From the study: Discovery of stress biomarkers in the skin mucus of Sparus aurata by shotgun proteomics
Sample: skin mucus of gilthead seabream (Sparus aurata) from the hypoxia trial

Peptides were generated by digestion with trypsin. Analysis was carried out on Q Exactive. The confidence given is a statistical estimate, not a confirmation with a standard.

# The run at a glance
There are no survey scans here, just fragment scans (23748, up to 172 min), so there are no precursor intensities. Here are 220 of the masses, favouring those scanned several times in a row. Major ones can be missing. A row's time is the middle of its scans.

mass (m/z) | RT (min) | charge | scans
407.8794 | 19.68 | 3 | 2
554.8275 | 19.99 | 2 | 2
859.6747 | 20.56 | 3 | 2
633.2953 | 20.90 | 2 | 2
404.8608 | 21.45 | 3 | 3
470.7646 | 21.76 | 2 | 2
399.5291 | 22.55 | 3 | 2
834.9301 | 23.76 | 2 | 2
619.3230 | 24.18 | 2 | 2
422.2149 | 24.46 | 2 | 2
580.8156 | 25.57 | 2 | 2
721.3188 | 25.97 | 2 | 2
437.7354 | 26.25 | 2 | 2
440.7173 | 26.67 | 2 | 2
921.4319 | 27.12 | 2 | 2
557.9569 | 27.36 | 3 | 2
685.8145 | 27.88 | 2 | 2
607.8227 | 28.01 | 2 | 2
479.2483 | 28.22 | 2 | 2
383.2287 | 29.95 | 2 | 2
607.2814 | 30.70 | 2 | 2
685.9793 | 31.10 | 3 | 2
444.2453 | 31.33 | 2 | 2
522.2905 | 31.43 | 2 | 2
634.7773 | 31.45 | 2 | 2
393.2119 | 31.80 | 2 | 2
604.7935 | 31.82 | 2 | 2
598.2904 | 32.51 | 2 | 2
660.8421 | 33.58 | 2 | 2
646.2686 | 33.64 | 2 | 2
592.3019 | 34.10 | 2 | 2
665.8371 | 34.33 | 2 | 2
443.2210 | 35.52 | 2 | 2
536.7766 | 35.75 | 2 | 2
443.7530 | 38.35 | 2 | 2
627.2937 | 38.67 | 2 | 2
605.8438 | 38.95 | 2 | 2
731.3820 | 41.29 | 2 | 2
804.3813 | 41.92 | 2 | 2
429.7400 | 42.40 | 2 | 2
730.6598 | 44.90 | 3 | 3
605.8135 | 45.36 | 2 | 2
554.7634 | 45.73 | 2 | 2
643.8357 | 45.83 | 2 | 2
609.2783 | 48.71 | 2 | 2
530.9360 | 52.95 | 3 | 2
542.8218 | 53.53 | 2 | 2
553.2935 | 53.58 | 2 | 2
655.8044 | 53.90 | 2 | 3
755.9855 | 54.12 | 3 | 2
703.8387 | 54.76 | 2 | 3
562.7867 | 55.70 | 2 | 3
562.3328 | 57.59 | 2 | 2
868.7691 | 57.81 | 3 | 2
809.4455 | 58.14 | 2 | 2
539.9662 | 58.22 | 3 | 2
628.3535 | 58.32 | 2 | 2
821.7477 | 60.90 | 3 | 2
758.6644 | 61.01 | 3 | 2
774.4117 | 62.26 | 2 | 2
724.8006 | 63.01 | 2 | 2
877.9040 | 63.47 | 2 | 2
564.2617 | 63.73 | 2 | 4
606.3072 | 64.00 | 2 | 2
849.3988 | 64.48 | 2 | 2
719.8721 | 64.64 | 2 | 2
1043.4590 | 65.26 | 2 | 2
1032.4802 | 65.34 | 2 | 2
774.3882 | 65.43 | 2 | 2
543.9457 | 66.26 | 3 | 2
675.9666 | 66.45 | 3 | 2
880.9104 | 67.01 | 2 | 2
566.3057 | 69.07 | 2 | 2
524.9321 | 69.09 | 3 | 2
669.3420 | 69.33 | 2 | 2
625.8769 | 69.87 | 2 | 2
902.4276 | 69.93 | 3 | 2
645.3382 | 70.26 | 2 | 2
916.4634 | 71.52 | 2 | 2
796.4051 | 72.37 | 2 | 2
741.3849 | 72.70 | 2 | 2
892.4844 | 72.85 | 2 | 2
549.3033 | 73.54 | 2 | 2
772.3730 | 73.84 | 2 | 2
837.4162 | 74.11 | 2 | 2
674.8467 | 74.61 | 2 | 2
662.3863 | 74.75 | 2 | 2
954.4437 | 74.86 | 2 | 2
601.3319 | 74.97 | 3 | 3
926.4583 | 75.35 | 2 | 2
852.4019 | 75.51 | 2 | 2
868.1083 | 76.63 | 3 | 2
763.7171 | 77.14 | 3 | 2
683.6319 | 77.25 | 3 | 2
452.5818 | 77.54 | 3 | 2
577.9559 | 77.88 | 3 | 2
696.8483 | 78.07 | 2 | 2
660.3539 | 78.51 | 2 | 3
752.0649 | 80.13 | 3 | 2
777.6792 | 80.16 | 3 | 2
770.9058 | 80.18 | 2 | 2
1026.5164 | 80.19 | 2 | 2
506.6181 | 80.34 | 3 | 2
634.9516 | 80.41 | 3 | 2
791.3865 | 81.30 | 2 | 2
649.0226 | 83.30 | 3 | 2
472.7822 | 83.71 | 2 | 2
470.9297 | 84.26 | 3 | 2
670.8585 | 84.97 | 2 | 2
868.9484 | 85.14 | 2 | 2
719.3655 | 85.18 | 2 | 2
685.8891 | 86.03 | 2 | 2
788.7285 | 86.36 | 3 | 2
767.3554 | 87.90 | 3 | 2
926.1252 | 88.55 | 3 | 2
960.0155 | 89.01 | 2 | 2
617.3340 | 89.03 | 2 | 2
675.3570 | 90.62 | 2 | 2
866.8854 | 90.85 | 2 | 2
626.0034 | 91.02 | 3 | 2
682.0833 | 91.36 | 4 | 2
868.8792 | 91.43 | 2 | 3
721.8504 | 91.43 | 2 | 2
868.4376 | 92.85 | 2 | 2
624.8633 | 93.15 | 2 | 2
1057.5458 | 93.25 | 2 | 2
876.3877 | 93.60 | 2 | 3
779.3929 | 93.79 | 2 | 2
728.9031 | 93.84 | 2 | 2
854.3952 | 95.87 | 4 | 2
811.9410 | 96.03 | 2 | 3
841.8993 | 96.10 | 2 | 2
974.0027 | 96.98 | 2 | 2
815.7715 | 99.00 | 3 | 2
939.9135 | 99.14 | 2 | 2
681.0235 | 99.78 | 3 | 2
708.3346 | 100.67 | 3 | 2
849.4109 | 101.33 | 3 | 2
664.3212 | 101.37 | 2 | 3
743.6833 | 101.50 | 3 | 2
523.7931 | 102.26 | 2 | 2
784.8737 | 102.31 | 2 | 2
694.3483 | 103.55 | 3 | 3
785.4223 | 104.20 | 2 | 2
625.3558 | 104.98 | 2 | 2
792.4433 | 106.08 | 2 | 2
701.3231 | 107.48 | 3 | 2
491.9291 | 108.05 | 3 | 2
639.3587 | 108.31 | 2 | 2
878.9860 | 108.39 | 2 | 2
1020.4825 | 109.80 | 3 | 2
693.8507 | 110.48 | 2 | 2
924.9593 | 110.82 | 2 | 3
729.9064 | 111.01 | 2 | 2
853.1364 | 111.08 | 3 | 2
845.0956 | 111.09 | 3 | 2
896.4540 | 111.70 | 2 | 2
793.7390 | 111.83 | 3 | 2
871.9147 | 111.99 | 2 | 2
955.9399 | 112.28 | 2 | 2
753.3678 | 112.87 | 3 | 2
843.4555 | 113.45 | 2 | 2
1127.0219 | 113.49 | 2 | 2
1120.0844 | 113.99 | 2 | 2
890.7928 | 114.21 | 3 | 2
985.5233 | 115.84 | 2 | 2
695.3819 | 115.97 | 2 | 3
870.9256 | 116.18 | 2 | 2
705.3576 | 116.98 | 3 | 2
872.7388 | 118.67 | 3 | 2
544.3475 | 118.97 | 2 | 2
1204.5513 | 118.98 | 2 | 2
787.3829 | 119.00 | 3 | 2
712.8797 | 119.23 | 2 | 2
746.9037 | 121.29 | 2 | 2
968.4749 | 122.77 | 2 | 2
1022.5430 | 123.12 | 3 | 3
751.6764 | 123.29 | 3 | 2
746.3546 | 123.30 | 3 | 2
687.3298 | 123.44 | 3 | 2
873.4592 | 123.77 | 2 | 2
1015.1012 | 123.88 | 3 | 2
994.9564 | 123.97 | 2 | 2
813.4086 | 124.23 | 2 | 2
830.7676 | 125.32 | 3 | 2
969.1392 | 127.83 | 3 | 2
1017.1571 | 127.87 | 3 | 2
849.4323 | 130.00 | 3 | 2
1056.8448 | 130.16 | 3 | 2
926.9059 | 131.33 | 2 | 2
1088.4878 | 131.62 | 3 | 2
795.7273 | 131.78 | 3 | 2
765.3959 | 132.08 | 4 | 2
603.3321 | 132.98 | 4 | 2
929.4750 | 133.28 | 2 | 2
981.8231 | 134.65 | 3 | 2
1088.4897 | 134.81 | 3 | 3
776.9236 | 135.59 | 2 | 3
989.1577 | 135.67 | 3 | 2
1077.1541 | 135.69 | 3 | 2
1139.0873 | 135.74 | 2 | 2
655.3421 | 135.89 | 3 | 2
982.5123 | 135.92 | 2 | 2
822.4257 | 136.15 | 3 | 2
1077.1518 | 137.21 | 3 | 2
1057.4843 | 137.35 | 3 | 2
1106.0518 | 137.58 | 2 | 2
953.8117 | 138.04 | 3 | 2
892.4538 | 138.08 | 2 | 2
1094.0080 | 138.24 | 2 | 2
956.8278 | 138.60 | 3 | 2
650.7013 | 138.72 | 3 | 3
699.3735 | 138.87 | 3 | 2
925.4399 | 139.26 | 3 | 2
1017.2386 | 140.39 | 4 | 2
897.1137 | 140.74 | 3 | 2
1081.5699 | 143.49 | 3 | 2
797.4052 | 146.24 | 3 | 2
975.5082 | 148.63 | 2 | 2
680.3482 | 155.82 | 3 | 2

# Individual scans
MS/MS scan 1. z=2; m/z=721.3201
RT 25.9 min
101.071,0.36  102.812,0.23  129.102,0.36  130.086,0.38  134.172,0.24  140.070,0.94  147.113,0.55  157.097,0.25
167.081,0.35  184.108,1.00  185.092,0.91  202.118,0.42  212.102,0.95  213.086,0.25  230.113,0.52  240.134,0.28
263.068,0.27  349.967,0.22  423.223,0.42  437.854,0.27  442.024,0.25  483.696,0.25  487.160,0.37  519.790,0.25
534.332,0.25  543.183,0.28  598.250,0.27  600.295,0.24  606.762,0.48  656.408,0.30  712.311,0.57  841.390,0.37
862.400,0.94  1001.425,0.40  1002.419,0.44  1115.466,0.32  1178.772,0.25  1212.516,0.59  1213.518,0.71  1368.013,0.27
Candidate sequences:
1. QTPNC[Carbamidomethyl]DTTTFEK [99%]
From: Complement C3-like (LOC115582874, A0A671YQN5)
Annotation:
101.071,0.36(a1)  102.812,0.23(unknown)  129.102,0.36(y1-H2O)  130.086,0.38(y1-NH3)  134.172,0.24(unknown)  140.070,0.94(unknown)  147.113,0.55(y1)  157.097,0.25(unknown)
167.081,0.35(unknown)  184.108,1.00(unknown)  185.092,0.91(unknown)  202.118,0.42(a2)  212.102,0.95(b2-H2O)  213.086,0.25(b2-NH3)  230.113,0.52(b2)  240.134,0.28(unknown)
263.068,0.27(unknown)  349.967,0.22(unknown)  423.223,0.42(y3)  437.854,0.27(unknown)  442.024,0.25(unknown)  483.696,0.25(unknown)  487.160,0.37(internal-PNC[Carbamidomethyl]D)  519.790,0.25(unknown)
534.332,0.25(unknown)  543.183,0.28(unknown)  598.250,0.27(y10-NH3^2+)  600.295,0.24(unknown)  606.762,0.48(y10^2+)  656.408,0.30(unknown)  712.311,0.57(prec-H2O^2+)  841.390,0.37(y7)
862.400,0.94(unknown)  1001.425,0.40(y8)  1002.419,0.44(unknown)  1115.466,0.32(y9)  1178.772,0.25(unknown)  1212.516,0.59(y10)  1213.518,0.71(y10 13C)  1368.013,0.27(unknown)

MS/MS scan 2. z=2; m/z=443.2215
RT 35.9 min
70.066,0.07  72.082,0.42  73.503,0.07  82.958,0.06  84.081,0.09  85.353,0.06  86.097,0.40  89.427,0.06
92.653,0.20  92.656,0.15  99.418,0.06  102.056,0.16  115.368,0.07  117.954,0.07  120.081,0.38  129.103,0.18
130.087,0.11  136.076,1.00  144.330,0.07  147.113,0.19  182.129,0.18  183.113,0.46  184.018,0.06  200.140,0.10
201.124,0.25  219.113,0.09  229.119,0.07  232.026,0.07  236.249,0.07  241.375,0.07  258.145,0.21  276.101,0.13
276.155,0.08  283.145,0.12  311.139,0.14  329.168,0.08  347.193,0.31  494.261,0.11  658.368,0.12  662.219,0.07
Candidate sequences:
1. EVYFAEK [98%]
From: LIM zinc-binding domain-containing protein (crip1, A0A671YX93)
Annotation:
70.066,0.07(unknown)  72.082,0.42(V immonium)  73.503,0.07(unknown)  82.958,0.06(unknown)  84.081,0.09(K-NH3 immonium)  85.353,0.06(unknown)  86.097,0.40(unknown)  89.427,0.06(unknown)
92.653,0.20(unknown)  92.656,0.15(unknown)  99.418,0.06(unknown)  102.056,0.16(a1)  115.368,0.07(unknown)  117.954,0.07(unknown)  120.081,0.38(F immonium)  129.103,0.18(y1-H2O)
130.087,0.11(y1-NH3)  136.076,1.00(Y immonium)  144.330,0.07(unknown)  147.113,0.19(y1)  182.129,0.18(unknown)  183.113,0.46(unknown)  184.018,0.06(unknown)  200.140,0.10(unknown)
201.124,0.25(a2)  219.113,0.09(internal-FA)  229.119,0.07(b2)  232.026,0.07(unknown)  236.249,0.07(unknown)  241.375,0.07(unknown)  258.145,0.21(y2-H2O)  276.101,0.13(unknown)
276.155,0.08(y2)  283.145,0.12(internal-YF-CO)  311.139,0.14(internal-YF)  329.168,0.08(y5^2+)  347.193,0.31(y3)  494.261,0.11(y4)  658.368,0.12(unknown)  662.219,0.07(unknown)

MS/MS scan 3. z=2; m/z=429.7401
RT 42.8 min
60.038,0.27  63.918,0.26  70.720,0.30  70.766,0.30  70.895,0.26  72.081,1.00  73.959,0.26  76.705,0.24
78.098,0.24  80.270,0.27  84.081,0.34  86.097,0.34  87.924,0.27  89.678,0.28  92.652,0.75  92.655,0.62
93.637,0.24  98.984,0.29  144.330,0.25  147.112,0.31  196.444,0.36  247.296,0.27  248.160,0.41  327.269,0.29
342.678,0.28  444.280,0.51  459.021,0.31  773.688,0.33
Candidate sequences:
1. EWVPVTK [90%]
From: Small ribosomal subunit protein uS5 (RPS2, A0A671Y3F5)
Annotation:
60.038,0.27(unknown)  63.918,0.26(unknown)  70.720,0.30(unknown)  70.766,0.30(unknown)  70.895,0.26(unknown)  72.081,1.00(V immonium)  73.959,0.26(unknown)  76.705,0.24(unknown)
78.098,0.24(unknown)  80.270,0.27(unknown)  84.081,0.34(K-NH3 immonium)  86.097,0.34(unknown)  87.924,0.27(unknown)  89.678,0.28(unknown)  92.652,0.75(unknown)  92.655,0.62(unknown)
93.637,0.24(unknown)  98.984,0.29(unknown)  144.330,0.25(unknown)  147.112,0.31(y1)  196.444,0.36(unknown)  247.296,0.27(unknown)  248.160,0.41(y2)  327.269,0.29(unknown)
342.678,0.28(unknown)  444.280,0.51(y4)  459.021,0.31(unknown)  773.688,0.33(unknown)

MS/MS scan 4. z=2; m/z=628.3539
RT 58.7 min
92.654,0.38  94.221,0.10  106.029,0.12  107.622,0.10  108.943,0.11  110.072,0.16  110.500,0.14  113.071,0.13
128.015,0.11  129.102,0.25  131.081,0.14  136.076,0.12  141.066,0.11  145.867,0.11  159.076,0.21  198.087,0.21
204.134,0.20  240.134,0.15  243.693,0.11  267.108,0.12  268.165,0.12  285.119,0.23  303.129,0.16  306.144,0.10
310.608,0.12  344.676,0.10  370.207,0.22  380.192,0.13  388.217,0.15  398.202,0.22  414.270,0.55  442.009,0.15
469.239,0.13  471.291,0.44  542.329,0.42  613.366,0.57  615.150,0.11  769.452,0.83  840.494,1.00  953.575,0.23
Candidate sequences:
1. GTGSIAGVAAGPLGK [99%]
From: Desmoplakin b (LOC115591463, A0A671W225)
Annotation:
92.654,0.38(unknown)  94.221,0.10(unknown)  106.029,0.12(unknown)  107.622,0.10(unknown)  108.943,0.11(unknown)  110.072,0.16(unknown)  110.500,0.14(unknown)  113.071,0.13(unknown)
128.015,0.11(unknown)  129.102,0.25(y1-H2O)  131.081,0.14(a2)  136.076,0.12(unknown)  141.066,0.11(b2-H2O)  145.867,0.11(unknown)  159.076,0.21(b2)  198.087,0.21(b3-H2O)
204.134,0.20(y2)  240.134,0.15(unknown)  243.693,0.11(unknown)  267.108,0.12(unknown)  268.165,0.12(internal-GPL)  285.119,0.23(b4-H2O)  303.129,0.16(b4)  306.144,0.10(unknown)
310.608,0.12(unknown)  344.676,0.10(unknown)  370.207,0.22(unknown)  380.192,0.13(unknown)  388.217,0.15(unknown)  398.202,0.22(b5-H2O)  414.270,0.55(y4)  442.009,0.15(unknown)
469.239,0.13(b6-H2O)  471.291,0.44(y5)  542.329,0.42(y6)  613.366,0.57(y7)  615.150,0.11(unknown)  769.452,0.83(y9)  840.494,1.00(y10)  953.575,0.23(y11)

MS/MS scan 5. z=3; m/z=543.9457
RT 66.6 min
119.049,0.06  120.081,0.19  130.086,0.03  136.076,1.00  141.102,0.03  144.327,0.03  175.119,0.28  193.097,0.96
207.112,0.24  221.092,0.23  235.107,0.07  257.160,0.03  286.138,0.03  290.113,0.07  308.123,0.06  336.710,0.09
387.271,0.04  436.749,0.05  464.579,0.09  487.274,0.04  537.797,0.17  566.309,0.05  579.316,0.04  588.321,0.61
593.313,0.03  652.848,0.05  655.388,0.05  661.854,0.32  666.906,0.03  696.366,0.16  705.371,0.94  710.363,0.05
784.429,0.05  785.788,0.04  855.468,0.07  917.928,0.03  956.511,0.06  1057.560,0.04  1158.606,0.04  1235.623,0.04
Candidate sequences:
1. GYSFTTTAEREIVR [99%]
From: Actin, non-muscle 6.2 (LOC115581364, A0A671UDE5)
Annotation:
119.049,0.06(unknown)  120.081,0.19(F immonium)  130.086,0.03(unknown)  136.076,1.00(Y immonium)  141.102,0.03(unknown)  144.327,0.03(unknown)  175.119,0.28(y1)  193.097,0.96(a2)
207.112,0.24(internal-SF-CO)  221.092,0.23(b2)  235.107,0.07(internal-SF)  257.160,0.03(y2-NH3)  286.138,0.03(unknown)  290.113,0.07(b3-H2O)  308.123,0.06(b3)  336.710,0.09(y5^2+)
387.271,0.04(y3)  436.749,0.05(y7^2+)  464.579,0.09(unknown)  487.274,0.04(y8^2+)  537.797,0.17(y9^2+)  566.309,0.05(unknown)  579.316,0.04(y10-H2O^2+)  588.321,0.61(y10^2+)
593.313,0.03(unknown)  652.848,0.05(y11-H2O^2+)  655.388,0.05(y5-NH3)  661.854,0.32(y11^2+)  666.906,0.03(unknown)  696.366,0.16(y12-H2O^2+)  705.371,0.94(y12^2+)  710.363,0.05(unknown)
784.429,0.05(y6-NH3)  785.788,0.04(unknown)  855.468,0.07(y7-NH3)  917.928,0.03(unknown)  956.511,0.06(y8-NH3)  1057.560,0.04(y9-NH3)  1158.606,0.04(y10-NH3)  1235.623,0.04(unknown)

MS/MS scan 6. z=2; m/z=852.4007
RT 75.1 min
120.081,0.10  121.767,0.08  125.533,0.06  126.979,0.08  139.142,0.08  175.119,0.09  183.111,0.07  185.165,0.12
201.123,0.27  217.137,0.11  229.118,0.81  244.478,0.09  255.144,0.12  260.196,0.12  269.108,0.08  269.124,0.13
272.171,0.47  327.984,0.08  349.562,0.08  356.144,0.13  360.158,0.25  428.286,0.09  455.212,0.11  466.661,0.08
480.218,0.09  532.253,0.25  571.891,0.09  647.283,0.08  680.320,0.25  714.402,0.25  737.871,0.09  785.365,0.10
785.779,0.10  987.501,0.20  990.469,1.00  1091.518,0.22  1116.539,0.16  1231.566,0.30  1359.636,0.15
Candidate sequences:
1. VEMIDEGSEPEEVIK [90%]
From: Scinderin like a (scinla, A0A671V0U3)
Annotation:
120.081,0.10(unknown)  121.767,0.08(unknown)  125.533,0.06(unknown)  126.979,0.08(unknown)  139.142,0.08(unknown)  175.119,0.09(unknown)  183.111,0.07(unknown)  185.165,0.12(unknown)
201.123,0.27(a2)  217.137,0.11(unknown)  229.118,0.81(b2)  244.478,0.09(unknown)  255.144,0.12(unknown)  260.196,0.12(y2)  269.108,0.08(unknown)  269.124,0.13(unknown)
272.171,0.47(unknown)  327.984,0.08(unknown)  349.562,0.08(unknown)  356.144,0.13(internal-EPE)  360.158,0.25(b3)  428.286,0.09(unknown)  455.212,0.11(internal-PEEV)  466.661,0.08(unknown)
480.218,0.09(unknown)  532.253,0.25(unknown)  571.891,0.09(unknown)  647.283,0.08(unknown)  680.320,0.25(unknown)  714.402,0.25(y6)  737.871,0.09(unknown)  785.365,0.10(unknown)
785.779,0.10(unknown)  987.501,0.20(y9)  990.469,1.00(unknown)  1091.518,0.22(unknown)  1116.539,0.16(y10)  1231.566,0.30(y11)  1359.636,0.15(unknown)
Apparently also in the isolation window: GATGGPGNTPVFDMEPR [z=2] - y1 175.119, y2 272.171, y4 532.253, y5 647.283, y8 990.469, y9 1091.518, y12 1359.636

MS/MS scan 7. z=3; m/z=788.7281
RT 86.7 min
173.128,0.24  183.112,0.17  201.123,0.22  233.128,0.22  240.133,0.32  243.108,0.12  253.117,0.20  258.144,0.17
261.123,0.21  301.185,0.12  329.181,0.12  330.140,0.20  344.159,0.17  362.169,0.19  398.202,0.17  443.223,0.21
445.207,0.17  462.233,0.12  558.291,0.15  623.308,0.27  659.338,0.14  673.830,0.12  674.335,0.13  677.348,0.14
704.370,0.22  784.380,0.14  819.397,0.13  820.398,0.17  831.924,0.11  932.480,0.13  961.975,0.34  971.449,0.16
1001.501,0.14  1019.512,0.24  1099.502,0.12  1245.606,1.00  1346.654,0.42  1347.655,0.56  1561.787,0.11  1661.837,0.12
Candidate sequences:
1. LSGANPYTTITPESIDNKWEK [99%]
From: Actinin alpha 4 (ACTN4, A0A671WKF9)
Annotation:
173.128,0.24(a2)  183.112,0.17(b2-H2O)  201.123,0.22(b2)  233.128,0.22(internal-PY-CO)  240.133,0.32(b3-H2O)  243.108,0.12(internal-GAN)  253.117,0.20(unknown)  258.144,0.17(b3)
261.123,0.21(internal-PY)  301.185,0.12(a4)  329.181,0.12(b4)  330.140,0.20(internal-SGAN)  344.159,0.17(internal-PYT-H2O)  362.169,0.19(internal-PYT)  398.202,0.17(unknown)  443.223,0.21(b5)
445.207,0.17(y3-NH3)  462.233,0.12(y3)  558.291,0.15(unknown)  623.308,0.27(y10^2+)  659.338,0.14(unknown)  673.830,0.12(y11^2+)  674.335,0.13(y11^2+ 13C)  677.348,0.14(internal-PYTTIT)
704.370,0.22(y5)  784.380,0.14(unknown)  819.397,0.13(y6)  820.398,0.17(unknown)  831.924,0.11(unknown)  932.480,0.13(y7)  961.975,0.34(unknown)  971.449,0.16(unknown)
1001.501,0.14(unknown)  1019.512,0.24(y8)  1099.502,0.12(unknown)  1245.606,1.00(y10)  1346.654,0.42(y11)  1347.655,0.56(y11 13C)  1561.787,0.11(unknown)  1661.837,0.12(y14)

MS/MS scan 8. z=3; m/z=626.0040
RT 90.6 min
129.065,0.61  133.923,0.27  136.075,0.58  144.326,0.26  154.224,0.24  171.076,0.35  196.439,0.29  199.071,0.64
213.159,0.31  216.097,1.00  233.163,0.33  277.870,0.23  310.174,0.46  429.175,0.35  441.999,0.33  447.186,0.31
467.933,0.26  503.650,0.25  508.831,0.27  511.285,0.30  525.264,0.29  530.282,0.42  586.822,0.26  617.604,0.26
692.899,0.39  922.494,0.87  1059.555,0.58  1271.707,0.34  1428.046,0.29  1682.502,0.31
Candidate sequences:
1. TNEFIVIHNGIITNYK [99%]
From: glutamine--fructose-6-phosphate transaminase (isomerizing) (GFPT1, A0A671UJ77)
Annotation:
129.065,0.61(unknown)  133.923,0.27(unknown)  136.075,0.58(Y immonium)  144.326,0.26(unknown)  154.224,0.24(unknown)  171.076,0.35(unknown)  196.439,0.29(unknown)  199.071,0.64(b2-NH3)
213.159,0.31(internal-IV)  216.097,1.00(b2)  233.163,0.33(unknown)  277.870,0.23(unknown)  310.174,0.46(y2)  429.175,0.35(unknown)  441.999,0.33(unknown)  447.186,0.31(unknown)
467.933,0.26(unknown)  503.650,0.25(unknown)  508.831,0.27(unknown)  511.285,0.30(unknown)  525.264,0.29(y4)  530.282,0.42(y9^2+)  586.822,0.26(y10^2+)  617.604,0.26(unknown)
692.899,0.39(y12^2+)  922.494,0.87(y8)  1059.555,0.58(y9)  1271.707,0.34(y11)  1428.046,0.29(unknown)  1682.502,0.31(unknown)

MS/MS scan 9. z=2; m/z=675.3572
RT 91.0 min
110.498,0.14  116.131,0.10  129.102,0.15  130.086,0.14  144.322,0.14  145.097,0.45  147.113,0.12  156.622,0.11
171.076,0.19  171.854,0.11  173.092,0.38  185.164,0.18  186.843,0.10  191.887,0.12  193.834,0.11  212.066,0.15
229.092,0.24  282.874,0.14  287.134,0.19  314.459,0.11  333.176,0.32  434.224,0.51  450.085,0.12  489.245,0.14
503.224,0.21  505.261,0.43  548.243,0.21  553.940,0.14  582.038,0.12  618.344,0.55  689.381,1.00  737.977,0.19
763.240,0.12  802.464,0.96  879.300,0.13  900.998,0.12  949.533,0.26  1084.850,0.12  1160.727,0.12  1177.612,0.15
Candidate sequences:
1. TANNFLALATGEK [99%]
From: Peptidyl-prolyl cis-trans isomerase (PPIB, A0A671WUB1)
Annotation:
110.498,0.14(unknown)  116.131,0.10(unknown)  129.102,0.15(y1-H2O)  130.086,0.14(y1-NH3)  144.322,0.14(unknown)  145.097,0.45(a2)  147.113,0.12(y1)  156.622,0.11(unknown)
171.076,0.19(unknown)  171.854,0.11(unknown)  173.092,0.38(b2)  185.164,0.18(unknown)  186.843,0.10(unknown)  191.887,0.12(unknown)  193.834,0.11(unknown)  212.066,0.15(unknown)
229.092,0.24(internal-NN)  282.874,0.14(unknown)  287.134,0.19(b3)  314.459,0.11(unknown)  333.176,0.32(y3)  434.224,0.51(y4)  450.085,0.12(unknown)  489.245,0.14(internal-NNFL)
503.224,0.21(unknown)  505.261,0.43(y5)  548.243,0.21(b5)  553.940,0.14(unknown)  582.038,0.12(unknown)  618.344,0.55(y6)  689.381,1.00(y7)  737.977,0.19(unknown)
763.240,0.12(unknown)  802.464,0.96(y8)  879.300,0.13(unknown)  900.998,0.12(unknown)  949.533,0.26(y9)  1084.850,0.12(unknown)  1160.727,0.12(unknown)  1177.612,0.15(y11)

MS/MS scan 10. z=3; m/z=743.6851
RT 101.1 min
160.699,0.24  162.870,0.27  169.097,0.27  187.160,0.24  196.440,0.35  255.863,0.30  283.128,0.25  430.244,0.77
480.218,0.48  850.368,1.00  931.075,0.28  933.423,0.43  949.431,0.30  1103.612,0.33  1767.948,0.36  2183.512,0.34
Candidate sequences:
1. HQVDPSGEVLSFTQGGC[Carbamidomethyl]PWK [90%]
From: Myg1 exonuclease (MYG1, A0A671Y9K1)
Annotation:
160.699,0.24(unknown)  162.870,0.27(unknown)  169.097,0.27(unknown)  187.160,0.24(unknown)  196.440,0.35(unknown)  255.863,0.30(unknown)  283.128,0.25(unknown)  430.244,0.77(y3)
480.218,0.48(b4)  850.368,1.00(b8)  931.075,0.28(unknown)  933.423,0.43(y8)  949.431,0.30(b9)  1103.612,0.33(unknown)  1767.948,0.36(unknown)  2183.512,0.34(unknown)

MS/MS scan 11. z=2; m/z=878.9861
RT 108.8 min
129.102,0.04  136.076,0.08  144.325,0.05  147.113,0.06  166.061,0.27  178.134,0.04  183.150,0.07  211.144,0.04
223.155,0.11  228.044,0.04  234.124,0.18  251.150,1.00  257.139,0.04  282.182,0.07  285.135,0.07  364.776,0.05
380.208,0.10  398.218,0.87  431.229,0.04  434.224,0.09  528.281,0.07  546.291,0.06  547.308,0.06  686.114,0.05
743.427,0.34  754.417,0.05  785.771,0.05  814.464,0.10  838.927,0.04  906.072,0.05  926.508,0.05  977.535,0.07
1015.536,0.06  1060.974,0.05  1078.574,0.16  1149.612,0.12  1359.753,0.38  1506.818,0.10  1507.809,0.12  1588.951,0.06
Candidate sequences:
1. IHFPLATYAPVISAEK [99%]
From: Tubulin alpha 4b (LOC115585223, A0A671UXR6)
Annotation:
129.102,0.04(y1-H2O)  136.076,0.08(Y immonium)  144.325,0.05(unknown)  147.113,0.06(y1)  166.061,0.27(unknown)  178.134,0.04(unknown)  183.150,0.07(internal-PL-CO)  211.144,0.04(internal-PL)
223.155,0.11(a2)  228.044,0.04(unknown)  234.124,0.18(unknown)  251.150,1.00(b2)  257.139,0.04(internal-HF-CO)  282.182,0.07(internal-PLA)  285.135,0.07(internal-HF)  364.776,0.05(unknown)
380.208,0.10(b3-H2O)  398.218,0.87(b3)  431.229,0.04(internal-YAPV)  434.224,0.09(y4)  528.281,0.07(unknown)  546.291,0.06(internal-PLATY)  547.308,0.06(y5)  686.114,0.05(unknown)
743.427,0.34(y7)  754.417,0.05(unknown)  785.771,0.05(unknown)  814.464,0.10(y8)  838.927,0.04(unknown)  906.072,0.05(unknown)  926.508,0.05(unknown)  977.535,0.07(y9)
1015.536,0.06(unknown)  1060.974,0.05(unknown)  1078.574,0.16(y10)  1149.612,0.12(y11)  1359.753,0.38(y13)  1506.818,0.10(y14)  1507.809,0.12(y14 13C)  1588.951,0.06(unknown)

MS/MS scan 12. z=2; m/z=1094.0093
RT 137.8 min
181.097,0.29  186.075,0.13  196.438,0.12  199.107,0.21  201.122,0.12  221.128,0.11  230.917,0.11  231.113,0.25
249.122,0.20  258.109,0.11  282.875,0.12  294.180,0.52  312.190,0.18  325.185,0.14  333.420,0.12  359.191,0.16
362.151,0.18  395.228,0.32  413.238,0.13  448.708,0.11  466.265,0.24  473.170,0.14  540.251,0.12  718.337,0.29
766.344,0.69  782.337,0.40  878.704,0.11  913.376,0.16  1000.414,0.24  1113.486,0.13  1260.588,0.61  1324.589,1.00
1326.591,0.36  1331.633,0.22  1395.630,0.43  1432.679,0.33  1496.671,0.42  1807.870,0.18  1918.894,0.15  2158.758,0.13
Candidate sequences:
1. FTMPTITAPNISM[Oxidation]PEMDFK [90%]
2. FTMPTITAPNISMPEM[Oxidation]DFK [5%]
These differ only in where the modification sits.
From: AHNAK nucleoprotein (AHNAK, A0A671VWS5)
Annotation for the first candidate:
181.097,0.29(internal-PT-H2O)  186.075,0.13(unknown)  196.438,0.12(unknown)  199.107,0.21(internal-PT)  201.122,0.12(internal-IS)  221.128,0.11(a2)  230.917,0.11(unknown)  231.113,0.25(b2-H2O)
249.122,0.20(b2)  258.109,0.11(unknown)  282.875,0.12(unknown)  294.180,0.52(y2)  312.190,0.18(internal-PTI)  325.185,0.14(internal-PNI)  333.420,0.12(unknown)  359.191,0.16(unknown)
362.151,0.18(b3-H2O)  395.228,0.32(unknown)  413.238,0.13(internal-PTIT)  448.708,0.11(unknown)  466.265,0.24(unknown)  473.170,0.14(internal-PEMD)  540.251,0.12(y4)  718.337,0.29(unknown)
766.344,0.69(y6)  782.337,0.40(unknown)  878.704,0.11(unknown)  913.376,0.16(y7)  1000.414,0.24(y8)  1113.486,0.13(y9)  1260.588,0.61(y11-CH4SO)  1324.589,1.00(y11)
1326.591,0.36(unknown)  1331.633,0.22(y12-CH4SO)  1395.630,0.43(y12)  1432.679,0.33(y13-CH4SO)  1496.671,0.42(y13)  1807.870,0.18(y16)  1918.894,0.15(unknown)  2158.758,0.13(unknown)

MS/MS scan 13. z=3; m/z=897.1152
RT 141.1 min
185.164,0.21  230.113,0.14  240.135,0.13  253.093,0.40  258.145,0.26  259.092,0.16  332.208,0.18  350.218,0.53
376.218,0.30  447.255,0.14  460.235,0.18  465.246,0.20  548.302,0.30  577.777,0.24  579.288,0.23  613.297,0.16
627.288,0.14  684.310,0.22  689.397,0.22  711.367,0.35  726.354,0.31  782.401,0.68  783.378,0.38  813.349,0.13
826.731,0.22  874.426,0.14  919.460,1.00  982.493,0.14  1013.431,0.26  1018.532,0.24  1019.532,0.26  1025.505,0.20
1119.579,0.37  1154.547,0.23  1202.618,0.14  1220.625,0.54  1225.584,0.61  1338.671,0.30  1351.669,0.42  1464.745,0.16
Candidate sequences:
1. VIHDNFGIEEALMTTVHAYTATQK [99%]
From: Glyceraldehyde-3-phosphate dehydrogenase (GAPDHS, A0A671WFH9)
Annotation:
185.164,0.21(a2)  230.113,0.14(internal-TQ)  240.135,0.13(unknown)  253.093,0.40(internal-HD)  258.145,0.26(y2-NH3)  259.092,0.16(internal-EE)  332.208,0.18(b3-H2O)  350.218,0.53(b3)
376.218,0.30(y3)  447.255,0.14(y4)  460.235,0.18(y8^2+)  465.246,0.20(b4)  548.302,0.30(y5)  577.777,0.24(b10^2+)  579.288,0.23(b5)  613.297,0.16(b11^2+)
627.288,0.14(unknown)  684.310,0.22(unknown)  689.397,0.22(unknown)  711.367,0.35(y6)  726.354,0.31(b6)  782.401,0.68(y7)  783.378,0.38(b7)  813.349,0.13(unknown)
826.731,0.22(unknown)  874.426,0.14(unknown)  919.460,1.00(y8)  982.493,0.14(y18^2+)  1013.431,0.26(unknown)  1018.532,0.24(y9)  1019.532,0.26(y9 13C)  1025.505,0.20(b9)
1119.579,0.37(y10)  1154.547,0.23(b10)  1202.618,0.14(y11-H2O)  1220.625,0.54(y11)  1225.584,0.61(b11)  1338.671,0.30(b12)  1351.669,0.42(y12)  1464.745,0.16(y13)

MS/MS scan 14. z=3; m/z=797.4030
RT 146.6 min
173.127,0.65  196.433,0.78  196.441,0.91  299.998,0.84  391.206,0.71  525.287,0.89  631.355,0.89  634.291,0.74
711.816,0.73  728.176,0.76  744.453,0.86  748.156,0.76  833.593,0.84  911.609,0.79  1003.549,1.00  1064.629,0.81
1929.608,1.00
Candidate sequences:
1. AKIESELNDVC[Carbamidomethyl]QC[Carbamidomethyl]VLELLEK [60%]
2. none of these [40%]
From: 14-3-3 domain-containing protein (ywhaz, A0A671TNW1), if the peptide is right
Annotation:
173.127,0.65(unknown)  196.433,0.78(unknown)  196.441,0.91(unknown)  299.998,0.84(unknown)  391.206,0.71(unknown)  525.287,0.89(unknown)  631.355,0.89(y5)  634.291,0.74(unknown)
711.816,0.73(unknown)  728.176,0.76(unknown)  744.453,0.86(y6)  748.156,0.76(unknown)  833.593,0.84(unknown)  911.609,0.79(unknown)  1003.549,1.00(y8)  1064.629,0.81(unknown)
1929.608,1.00(unknown)

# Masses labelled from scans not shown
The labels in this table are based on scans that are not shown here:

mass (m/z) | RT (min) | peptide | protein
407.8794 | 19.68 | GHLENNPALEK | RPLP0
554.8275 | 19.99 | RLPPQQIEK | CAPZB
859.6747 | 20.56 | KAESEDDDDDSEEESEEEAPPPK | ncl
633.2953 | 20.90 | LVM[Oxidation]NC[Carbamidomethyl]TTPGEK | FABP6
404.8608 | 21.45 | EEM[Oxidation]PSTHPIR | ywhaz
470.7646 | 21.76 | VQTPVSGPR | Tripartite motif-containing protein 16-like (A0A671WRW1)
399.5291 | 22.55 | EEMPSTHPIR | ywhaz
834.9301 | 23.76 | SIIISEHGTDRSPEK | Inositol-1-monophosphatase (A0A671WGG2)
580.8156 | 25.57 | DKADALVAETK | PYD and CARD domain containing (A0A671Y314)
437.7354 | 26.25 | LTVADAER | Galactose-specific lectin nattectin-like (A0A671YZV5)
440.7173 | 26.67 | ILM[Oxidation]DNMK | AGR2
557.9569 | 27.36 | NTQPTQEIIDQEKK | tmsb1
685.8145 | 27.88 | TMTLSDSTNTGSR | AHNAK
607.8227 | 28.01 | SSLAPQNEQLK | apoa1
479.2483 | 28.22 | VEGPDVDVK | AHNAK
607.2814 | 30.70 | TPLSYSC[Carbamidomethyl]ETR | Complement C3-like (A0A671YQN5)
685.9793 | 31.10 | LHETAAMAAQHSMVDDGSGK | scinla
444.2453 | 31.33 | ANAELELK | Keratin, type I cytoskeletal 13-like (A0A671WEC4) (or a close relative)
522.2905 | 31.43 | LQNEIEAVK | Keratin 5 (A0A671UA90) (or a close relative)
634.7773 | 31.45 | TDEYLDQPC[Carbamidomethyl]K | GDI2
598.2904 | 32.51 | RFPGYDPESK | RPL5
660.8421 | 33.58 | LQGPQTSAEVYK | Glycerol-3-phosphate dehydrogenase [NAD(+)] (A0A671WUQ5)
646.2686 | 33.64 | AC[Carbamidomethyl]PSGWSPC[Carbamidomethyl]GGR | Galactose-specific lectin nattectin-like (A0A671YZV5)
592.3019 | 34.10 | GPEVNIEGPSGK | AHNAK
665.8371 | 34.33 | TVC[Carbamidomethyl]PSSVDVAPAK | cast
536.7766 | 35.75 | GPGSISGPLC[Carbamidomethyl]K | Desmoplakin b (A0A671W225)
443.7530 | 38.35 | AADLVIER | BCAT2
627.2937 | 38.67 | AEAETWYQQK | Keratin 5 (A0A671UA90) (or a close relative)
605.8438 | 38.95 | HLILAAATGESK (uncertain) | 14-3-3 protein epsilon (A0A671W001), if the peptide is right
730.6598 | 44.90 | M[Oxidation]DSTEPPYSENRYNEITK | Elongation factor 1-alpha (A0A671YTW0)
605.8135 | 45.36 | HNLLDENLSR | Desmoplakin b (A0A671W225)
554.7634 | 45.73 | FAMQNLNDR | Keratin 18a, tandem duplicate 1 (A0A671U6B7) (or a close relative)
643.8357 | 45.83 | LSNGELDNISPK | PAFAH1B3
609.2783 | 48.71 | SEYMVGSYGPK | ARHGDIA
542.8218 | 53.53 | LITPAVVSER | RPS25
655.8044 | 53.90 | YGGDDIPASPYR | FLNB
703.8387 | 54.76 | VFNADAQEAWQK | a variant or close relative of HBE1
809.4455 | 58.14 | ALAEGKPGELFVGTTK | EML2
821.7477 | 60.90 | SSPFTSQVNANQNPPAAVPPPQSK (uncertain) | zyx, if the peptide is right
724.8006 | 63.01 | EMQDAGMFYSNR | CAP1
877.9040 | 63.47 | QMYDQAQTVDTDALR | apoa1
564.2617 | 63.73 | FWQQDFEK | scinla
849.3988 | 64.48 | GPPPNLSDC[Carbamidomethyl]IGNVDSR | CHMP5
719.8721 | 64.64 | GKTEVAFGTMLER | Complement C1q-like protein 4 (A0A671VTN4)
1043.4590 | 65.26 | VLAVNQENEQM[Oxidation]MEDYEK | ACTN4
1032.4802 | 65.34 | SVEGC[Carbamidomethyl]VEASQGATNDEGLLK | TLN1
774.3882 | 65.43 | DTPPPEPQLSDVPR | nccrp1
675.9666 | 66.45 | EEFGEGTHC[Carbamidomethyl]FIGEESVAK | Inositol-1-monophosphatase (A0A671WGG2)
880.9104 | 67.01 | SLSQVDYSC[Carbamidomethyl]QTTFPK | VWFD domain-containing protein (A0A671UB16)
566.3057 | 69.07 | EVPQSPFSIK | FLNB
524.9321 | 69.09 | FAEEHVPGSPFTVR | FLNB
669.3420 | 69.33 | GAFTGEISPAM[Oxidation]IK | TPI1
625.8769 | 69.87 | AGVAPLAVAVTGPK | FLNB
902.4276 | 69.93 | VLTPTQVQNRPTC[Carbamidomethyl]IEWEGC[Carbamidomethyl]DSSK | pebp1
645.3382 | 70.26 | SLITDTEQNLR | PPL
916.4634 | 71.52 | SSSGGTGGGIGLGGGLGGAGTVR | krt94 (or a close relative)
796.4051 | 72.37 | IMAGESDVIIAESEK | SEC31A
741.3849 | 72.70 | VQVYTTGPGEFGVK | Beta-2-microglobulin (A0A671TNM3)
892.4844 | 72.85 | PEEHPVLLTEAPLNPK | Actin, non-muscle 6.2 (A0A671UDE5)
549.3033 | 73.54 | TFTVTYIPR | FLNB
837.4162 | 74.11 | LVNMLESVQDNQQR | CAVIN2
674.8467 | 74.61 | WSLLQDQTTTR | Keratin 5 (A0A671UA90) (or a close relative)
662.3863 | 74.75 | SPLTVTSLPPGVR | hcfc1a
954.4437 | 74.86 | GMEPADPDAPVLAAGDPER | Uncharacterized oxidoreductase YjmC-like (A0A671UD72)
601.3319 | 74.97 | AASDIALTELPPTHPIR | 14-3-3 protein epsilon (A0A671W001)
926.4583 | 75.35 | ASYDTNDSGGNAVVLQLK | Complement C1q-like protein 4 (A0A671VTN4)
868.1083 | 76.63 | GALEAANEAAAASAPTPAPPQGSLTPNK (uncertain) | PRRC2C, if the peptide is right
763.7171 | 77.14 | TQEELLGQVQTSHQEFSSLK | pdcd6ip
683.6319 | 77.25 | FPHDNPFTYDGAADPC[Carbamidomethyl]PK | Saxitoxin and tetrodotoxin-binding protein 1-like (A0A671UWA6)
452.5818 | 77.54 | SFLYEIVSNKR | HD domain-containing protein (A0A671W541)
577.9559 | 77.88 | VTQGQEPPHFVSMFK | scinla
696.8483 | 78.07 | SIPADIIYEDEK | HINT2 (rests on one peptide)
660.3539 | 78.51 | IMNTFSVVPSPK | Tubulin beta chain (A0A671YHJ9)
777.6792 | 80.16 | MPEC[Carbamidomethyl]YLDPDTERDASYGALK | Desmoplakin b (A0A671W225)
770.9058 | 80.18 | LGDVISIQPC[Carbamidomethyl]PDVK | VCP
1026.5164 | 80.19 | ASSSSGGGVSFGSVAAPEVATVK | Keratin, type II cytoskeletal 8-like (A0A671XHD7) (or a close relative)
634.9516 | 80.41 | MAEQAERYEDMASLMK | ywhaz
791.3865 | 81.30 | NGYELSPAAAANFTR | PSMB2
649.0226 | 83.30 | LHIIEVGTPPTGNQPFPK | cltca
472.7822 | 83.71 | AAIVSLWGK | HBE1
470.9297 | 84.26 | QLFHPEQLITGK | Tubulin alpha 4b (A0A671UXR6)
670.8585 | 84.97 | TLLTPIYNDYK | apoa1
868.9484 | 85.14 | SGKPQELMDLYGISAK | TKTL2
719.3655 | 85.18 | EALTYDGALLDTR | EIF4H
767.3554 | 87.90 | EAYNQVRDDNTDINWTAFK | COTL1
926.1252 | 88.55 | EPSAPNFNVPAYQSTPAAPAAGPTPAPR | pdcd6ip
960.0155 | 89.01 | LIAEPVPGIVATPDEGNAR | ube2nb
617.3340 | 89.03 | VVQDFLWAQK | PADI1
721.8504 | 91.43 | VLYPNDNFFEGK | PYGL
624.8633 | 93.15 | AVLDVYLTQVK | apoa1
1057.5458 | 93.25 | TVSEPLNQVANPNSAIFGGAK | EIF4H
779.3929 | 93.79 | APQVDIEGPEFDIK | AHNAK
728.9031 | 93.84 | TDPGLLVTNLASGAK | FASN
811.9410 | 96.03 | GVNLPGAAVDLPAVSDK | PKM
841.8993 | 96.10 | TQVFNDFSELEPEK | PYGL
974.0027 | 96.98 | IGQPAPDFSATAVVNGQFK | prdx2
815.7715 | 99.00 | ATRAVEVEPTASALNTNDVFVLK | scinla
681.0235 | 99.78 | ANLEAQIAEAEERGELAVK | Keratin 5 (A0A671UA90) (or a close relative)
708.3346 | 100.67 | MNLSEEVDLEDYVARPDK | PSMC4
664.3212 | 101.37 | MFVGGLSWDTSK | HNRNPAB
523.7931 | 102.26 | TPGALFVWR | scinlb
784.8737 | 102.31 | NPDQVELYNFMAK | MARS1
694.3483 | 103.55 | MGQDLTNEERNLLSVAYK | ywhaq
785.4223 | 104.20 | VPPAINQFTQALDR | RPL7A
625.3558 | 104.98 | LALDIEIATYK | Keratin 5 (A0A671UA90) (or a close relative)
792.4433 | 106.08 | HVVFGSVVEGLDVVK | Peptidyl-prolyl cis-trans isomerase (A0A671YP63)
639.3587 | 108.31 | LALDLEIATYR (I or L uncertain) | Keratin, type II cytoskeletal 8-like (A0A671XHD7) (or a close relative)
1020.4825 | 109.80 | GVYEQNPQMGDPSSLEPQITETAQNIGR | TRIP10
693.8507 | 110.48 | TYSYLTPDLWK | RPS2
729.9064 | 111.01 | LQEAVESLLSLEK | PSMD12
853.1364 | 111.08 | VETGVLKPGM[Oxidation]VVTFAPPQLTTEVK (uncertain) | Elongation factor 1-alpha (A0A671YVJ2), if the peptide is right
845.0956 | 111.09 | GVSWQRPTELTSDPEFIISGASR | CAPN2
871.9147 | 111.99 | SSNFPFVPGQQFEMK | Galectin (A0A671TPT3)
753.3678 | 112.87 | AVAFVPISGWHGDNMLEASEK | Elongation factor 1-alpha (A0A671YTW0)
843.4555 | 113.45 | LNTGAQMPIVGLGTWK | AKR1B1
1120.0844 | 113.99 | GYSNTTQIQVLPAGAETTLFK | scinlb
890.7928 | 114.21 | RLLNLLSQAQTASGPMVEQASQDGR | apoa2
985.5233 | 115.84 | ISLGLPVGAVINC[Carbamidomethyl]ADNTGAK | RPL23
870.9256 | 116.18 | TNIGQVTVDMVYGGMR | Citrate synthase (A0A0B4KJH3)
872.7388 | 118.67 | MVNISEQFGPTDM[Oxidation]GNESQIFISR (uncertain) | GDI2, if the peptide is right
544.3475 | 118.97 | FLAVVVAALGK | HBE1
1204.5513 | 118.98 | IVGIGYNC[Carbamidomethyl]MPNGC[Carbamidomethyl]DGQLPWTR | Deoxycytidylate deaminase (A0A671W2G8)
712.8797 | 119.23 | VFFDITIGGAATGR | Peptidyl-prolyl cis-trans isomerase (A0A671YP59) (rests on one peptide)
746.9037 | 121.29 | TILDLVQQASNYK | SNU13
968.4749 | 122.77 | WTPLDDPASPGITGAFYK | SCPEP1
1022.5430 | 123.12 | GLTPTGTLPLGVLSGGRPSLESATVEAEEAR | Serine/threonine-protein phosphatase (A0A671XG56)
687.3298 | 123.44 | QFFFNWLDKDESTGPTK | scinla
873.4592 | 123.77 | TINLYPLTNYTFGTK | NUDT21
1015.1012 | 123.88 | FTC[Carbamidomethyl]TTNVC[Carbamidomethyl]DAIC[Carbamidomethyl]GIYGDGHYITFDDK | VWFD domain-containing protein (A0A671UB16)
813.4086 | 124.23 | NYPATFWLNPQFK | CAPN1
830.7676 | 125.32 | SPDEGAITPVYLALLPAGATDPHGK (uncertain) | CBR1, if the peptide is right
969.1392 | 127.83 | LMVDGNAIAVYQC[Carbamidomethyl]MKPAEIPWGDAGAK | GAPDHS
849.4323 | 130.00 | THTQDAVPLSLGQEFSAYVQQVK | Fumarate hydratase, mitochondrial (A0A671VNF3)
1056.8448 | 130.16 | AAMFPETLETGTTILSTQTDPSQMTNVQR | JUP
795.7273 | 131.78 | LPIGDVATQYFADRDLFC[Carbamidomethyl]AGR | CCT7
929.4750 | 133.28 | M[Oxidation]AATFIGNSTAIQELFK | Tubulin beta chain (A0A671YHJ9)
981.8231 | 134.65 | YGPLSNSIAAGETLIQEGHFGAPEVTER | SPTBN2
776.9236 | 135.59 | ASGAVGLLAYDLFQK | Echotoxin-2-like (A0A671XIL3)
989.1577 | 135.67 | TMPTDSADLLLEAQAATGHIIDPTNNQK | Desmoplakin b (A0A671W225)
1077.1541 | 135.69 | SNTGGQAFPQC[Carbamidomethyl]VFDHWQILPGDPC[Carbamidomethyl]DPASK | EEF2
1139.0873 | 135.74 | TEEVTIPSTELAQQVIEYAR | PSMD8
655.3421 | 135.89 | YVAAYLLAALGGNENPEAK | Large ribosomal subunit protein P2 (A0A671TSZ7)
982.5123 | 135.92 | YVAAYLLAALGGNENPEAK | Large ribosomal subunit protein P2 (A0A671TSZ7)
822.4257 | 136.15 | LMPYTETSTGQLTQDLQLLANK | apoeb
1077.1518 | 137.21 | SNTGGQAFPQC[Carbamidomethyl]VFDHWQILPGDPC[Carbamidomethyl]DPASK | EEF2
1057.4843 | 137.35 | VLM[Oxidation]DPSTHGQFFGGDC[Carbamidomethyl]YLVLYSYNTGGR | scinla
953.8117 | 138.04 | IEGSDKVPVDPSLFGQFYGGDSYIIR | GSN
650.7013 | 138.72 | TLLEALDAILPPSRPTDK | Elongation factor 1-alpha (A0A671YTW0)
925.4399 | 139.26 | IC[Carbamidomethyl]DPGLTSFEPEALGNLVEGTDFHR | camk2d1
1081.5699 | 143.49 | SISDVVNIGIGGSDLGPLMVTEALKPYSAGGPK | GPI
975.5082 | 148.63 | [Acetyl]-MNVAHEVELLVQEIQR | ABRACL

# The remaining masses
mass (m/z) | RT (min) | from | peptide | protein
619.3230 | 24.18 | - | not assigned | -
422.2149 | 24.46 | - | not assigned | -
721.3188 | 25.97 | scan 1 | QTPNC[Carbamidomethyl]DTTTFEK | Complement C3-like (A0A671YQN5)
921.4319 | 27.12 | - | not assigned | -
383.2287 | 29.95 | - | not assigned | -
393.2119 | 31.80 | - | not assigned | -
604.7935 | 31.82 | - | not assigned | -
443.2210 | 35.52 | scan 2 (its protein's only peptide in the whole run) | EVYFAEK | crip1 (rests on one peptide)
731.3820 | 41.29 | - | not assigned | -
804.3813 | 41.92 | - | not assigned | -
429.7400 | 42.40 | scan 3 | EWVPVTK | RPS2
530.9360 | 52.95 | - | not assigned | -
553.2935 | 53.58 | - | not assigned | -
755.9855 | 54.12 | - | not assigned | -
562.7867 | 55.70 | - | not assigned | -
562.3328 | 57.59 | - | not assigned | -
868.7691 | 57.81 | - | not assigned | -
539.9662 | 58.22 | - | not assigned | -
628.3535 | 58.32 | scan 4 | GTGSIAGVAAGPLGK | Desmoplakin b (A0A671W225)
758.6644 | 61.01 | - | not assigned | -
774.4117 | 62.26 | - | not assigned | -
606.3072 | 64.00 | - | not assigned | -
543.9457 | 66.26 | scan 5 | GYSFTTTAEREIVR | Actin, non-muscle 6.2 (A0A671UDE5)
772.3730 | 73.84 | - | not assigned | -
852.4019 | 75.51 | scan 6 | VEMIDEGSEPEEVIK | scinla
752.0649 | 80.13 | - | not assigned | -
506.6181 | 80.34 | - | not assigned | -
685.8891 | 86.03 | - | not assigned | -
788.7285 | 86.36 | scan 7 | LSGANPYTTITPESIDNKWEK | ACTN4
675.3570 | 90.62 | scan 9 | TANNFLALATGEK | PPIB
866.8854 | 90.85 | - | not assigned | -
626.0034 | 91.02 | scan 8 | TNEFIVIHNGIITNYK | GFPT1
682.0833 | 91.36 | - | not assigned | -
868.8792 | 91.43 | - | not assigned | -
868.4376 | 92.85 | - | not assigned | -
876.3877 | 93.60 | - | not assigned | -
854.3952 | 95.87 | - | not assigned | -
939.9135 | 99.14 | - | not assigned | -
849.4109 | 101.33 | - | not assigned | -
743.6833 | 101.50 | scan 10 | HQVDPSGEVLSFTQGGC[Carbamidomethyl]PWK | MYG1
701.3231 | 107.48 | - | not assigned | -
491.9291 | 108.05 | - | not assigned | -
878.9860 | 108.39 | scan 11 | IHFPLATYAPVISAEK | Tubulin alpha 4b (A0A671UXR6)
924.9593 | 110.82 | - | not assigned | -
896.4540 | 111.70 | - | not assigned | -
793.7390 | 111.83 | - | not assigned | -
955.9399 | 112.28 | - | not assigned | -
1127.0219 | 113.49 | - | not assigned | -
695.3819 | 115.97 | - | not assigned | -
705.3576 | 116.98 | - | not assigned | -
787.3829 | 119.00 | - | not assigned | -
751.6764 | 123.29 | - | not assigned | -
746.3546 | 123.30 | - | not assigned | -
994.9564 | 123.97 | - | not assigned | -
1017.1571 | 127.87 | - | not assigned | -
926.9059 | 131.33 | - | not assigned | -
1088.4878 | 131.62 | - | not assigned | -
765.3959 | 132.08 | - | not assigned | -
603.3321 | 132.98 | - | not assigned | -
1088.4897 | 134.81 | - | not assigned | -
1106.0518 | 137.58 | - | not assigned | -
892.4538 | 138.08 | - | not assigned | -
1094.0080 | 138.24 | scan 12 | FTMPTITAPNISM[Oxidation]PEMDFK (site uncertain) | AHNAK
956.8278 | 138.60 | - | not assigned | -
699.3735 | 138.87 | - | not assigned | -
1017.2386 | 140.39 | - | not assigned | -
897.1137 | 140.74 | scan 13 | VIHDNFGIEEALMTTVHAYTATQK | GAPDHS
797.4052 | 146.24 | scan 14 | AKIESELNDVC[Carbamidomethyl]QC[Carbamidomethyl]VLELLEK (uncertain) | ywhaz, if the peptide is right
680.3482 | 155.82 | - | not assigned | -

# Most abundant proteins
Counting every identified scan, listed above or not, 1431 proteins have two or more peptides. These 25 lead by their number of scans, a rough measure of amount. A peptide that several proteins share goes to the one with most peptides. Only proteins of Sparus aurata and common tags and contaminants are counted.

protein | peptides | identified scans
Actin, non-muscle 6.2 (LOC115581364, A0A671UDE5) | 38 | 462
Scinderin like a (scinla, A0A671V0U3) | 45 | 242
AHNAK nucleoprotein (AHNAK, A0A671VWS5) | 139 | 191
Desmoplakin b (LOC115591463, A0A671W225) | 130 | 187
Filamin B (FLNB, A0A671XU40) | 92 | 148
Keratin 5 (LOC115584555, A0A671UA90) | 35 | 131
Glyceraldehyde-3-phosphate dehydrogenase (GAPDHS, A0A671WFH9) | 22 | 107
Periplakin (PPL, A0A671V0I1) | 68 | 97
Keratin, type I cytoskeletal 13-like (LOC115575999, A0A671WEC4) | 47 | 93
Apolipoprotein A-I (apoa1, O42175) | 23 | 76
Complement C1q-like protein 4 (LOC115589657, A0A671VTN4) | 14 | 76
Serotransferrin (Tf, F2YLA1) | 32 | 71
Scinderin like b (scinlb, A0A671XSP4) | 27 | 69
Elongation factor 1-alpha (LOC115578801, A0A671YTW0) | 17 | 68
Tubulin beta chain (A0A671YHJ9) | 20 | 66
Heat shock protein 8 (HSPA8, A0A671U983) | 34 | 65
Filamin A (flna, A0A671TL89) | 56 | 63
E1 ubiquitin-activating enzyme (uba1, A0A671UQN0) | 34 | 61
Calpastatin (cast, A0A671UB68) | 33 | 61
Plectin b (LOC115567390, A0A671WSJ2) | 51 | 57
Elongation factor 2 (EEF2, A0A671UK57) | 32 | 54
EF-hand domain-containing protein (A0A671W847) | 5 | 54
VWFD domain-containing protein (A0A671UB16) | 30 | 53
Junction plakoglobin a (JUP, A0A671TTF4) | 26 | 53
Envoplakin a (evpla, A0A671YGU6) | 43 | 50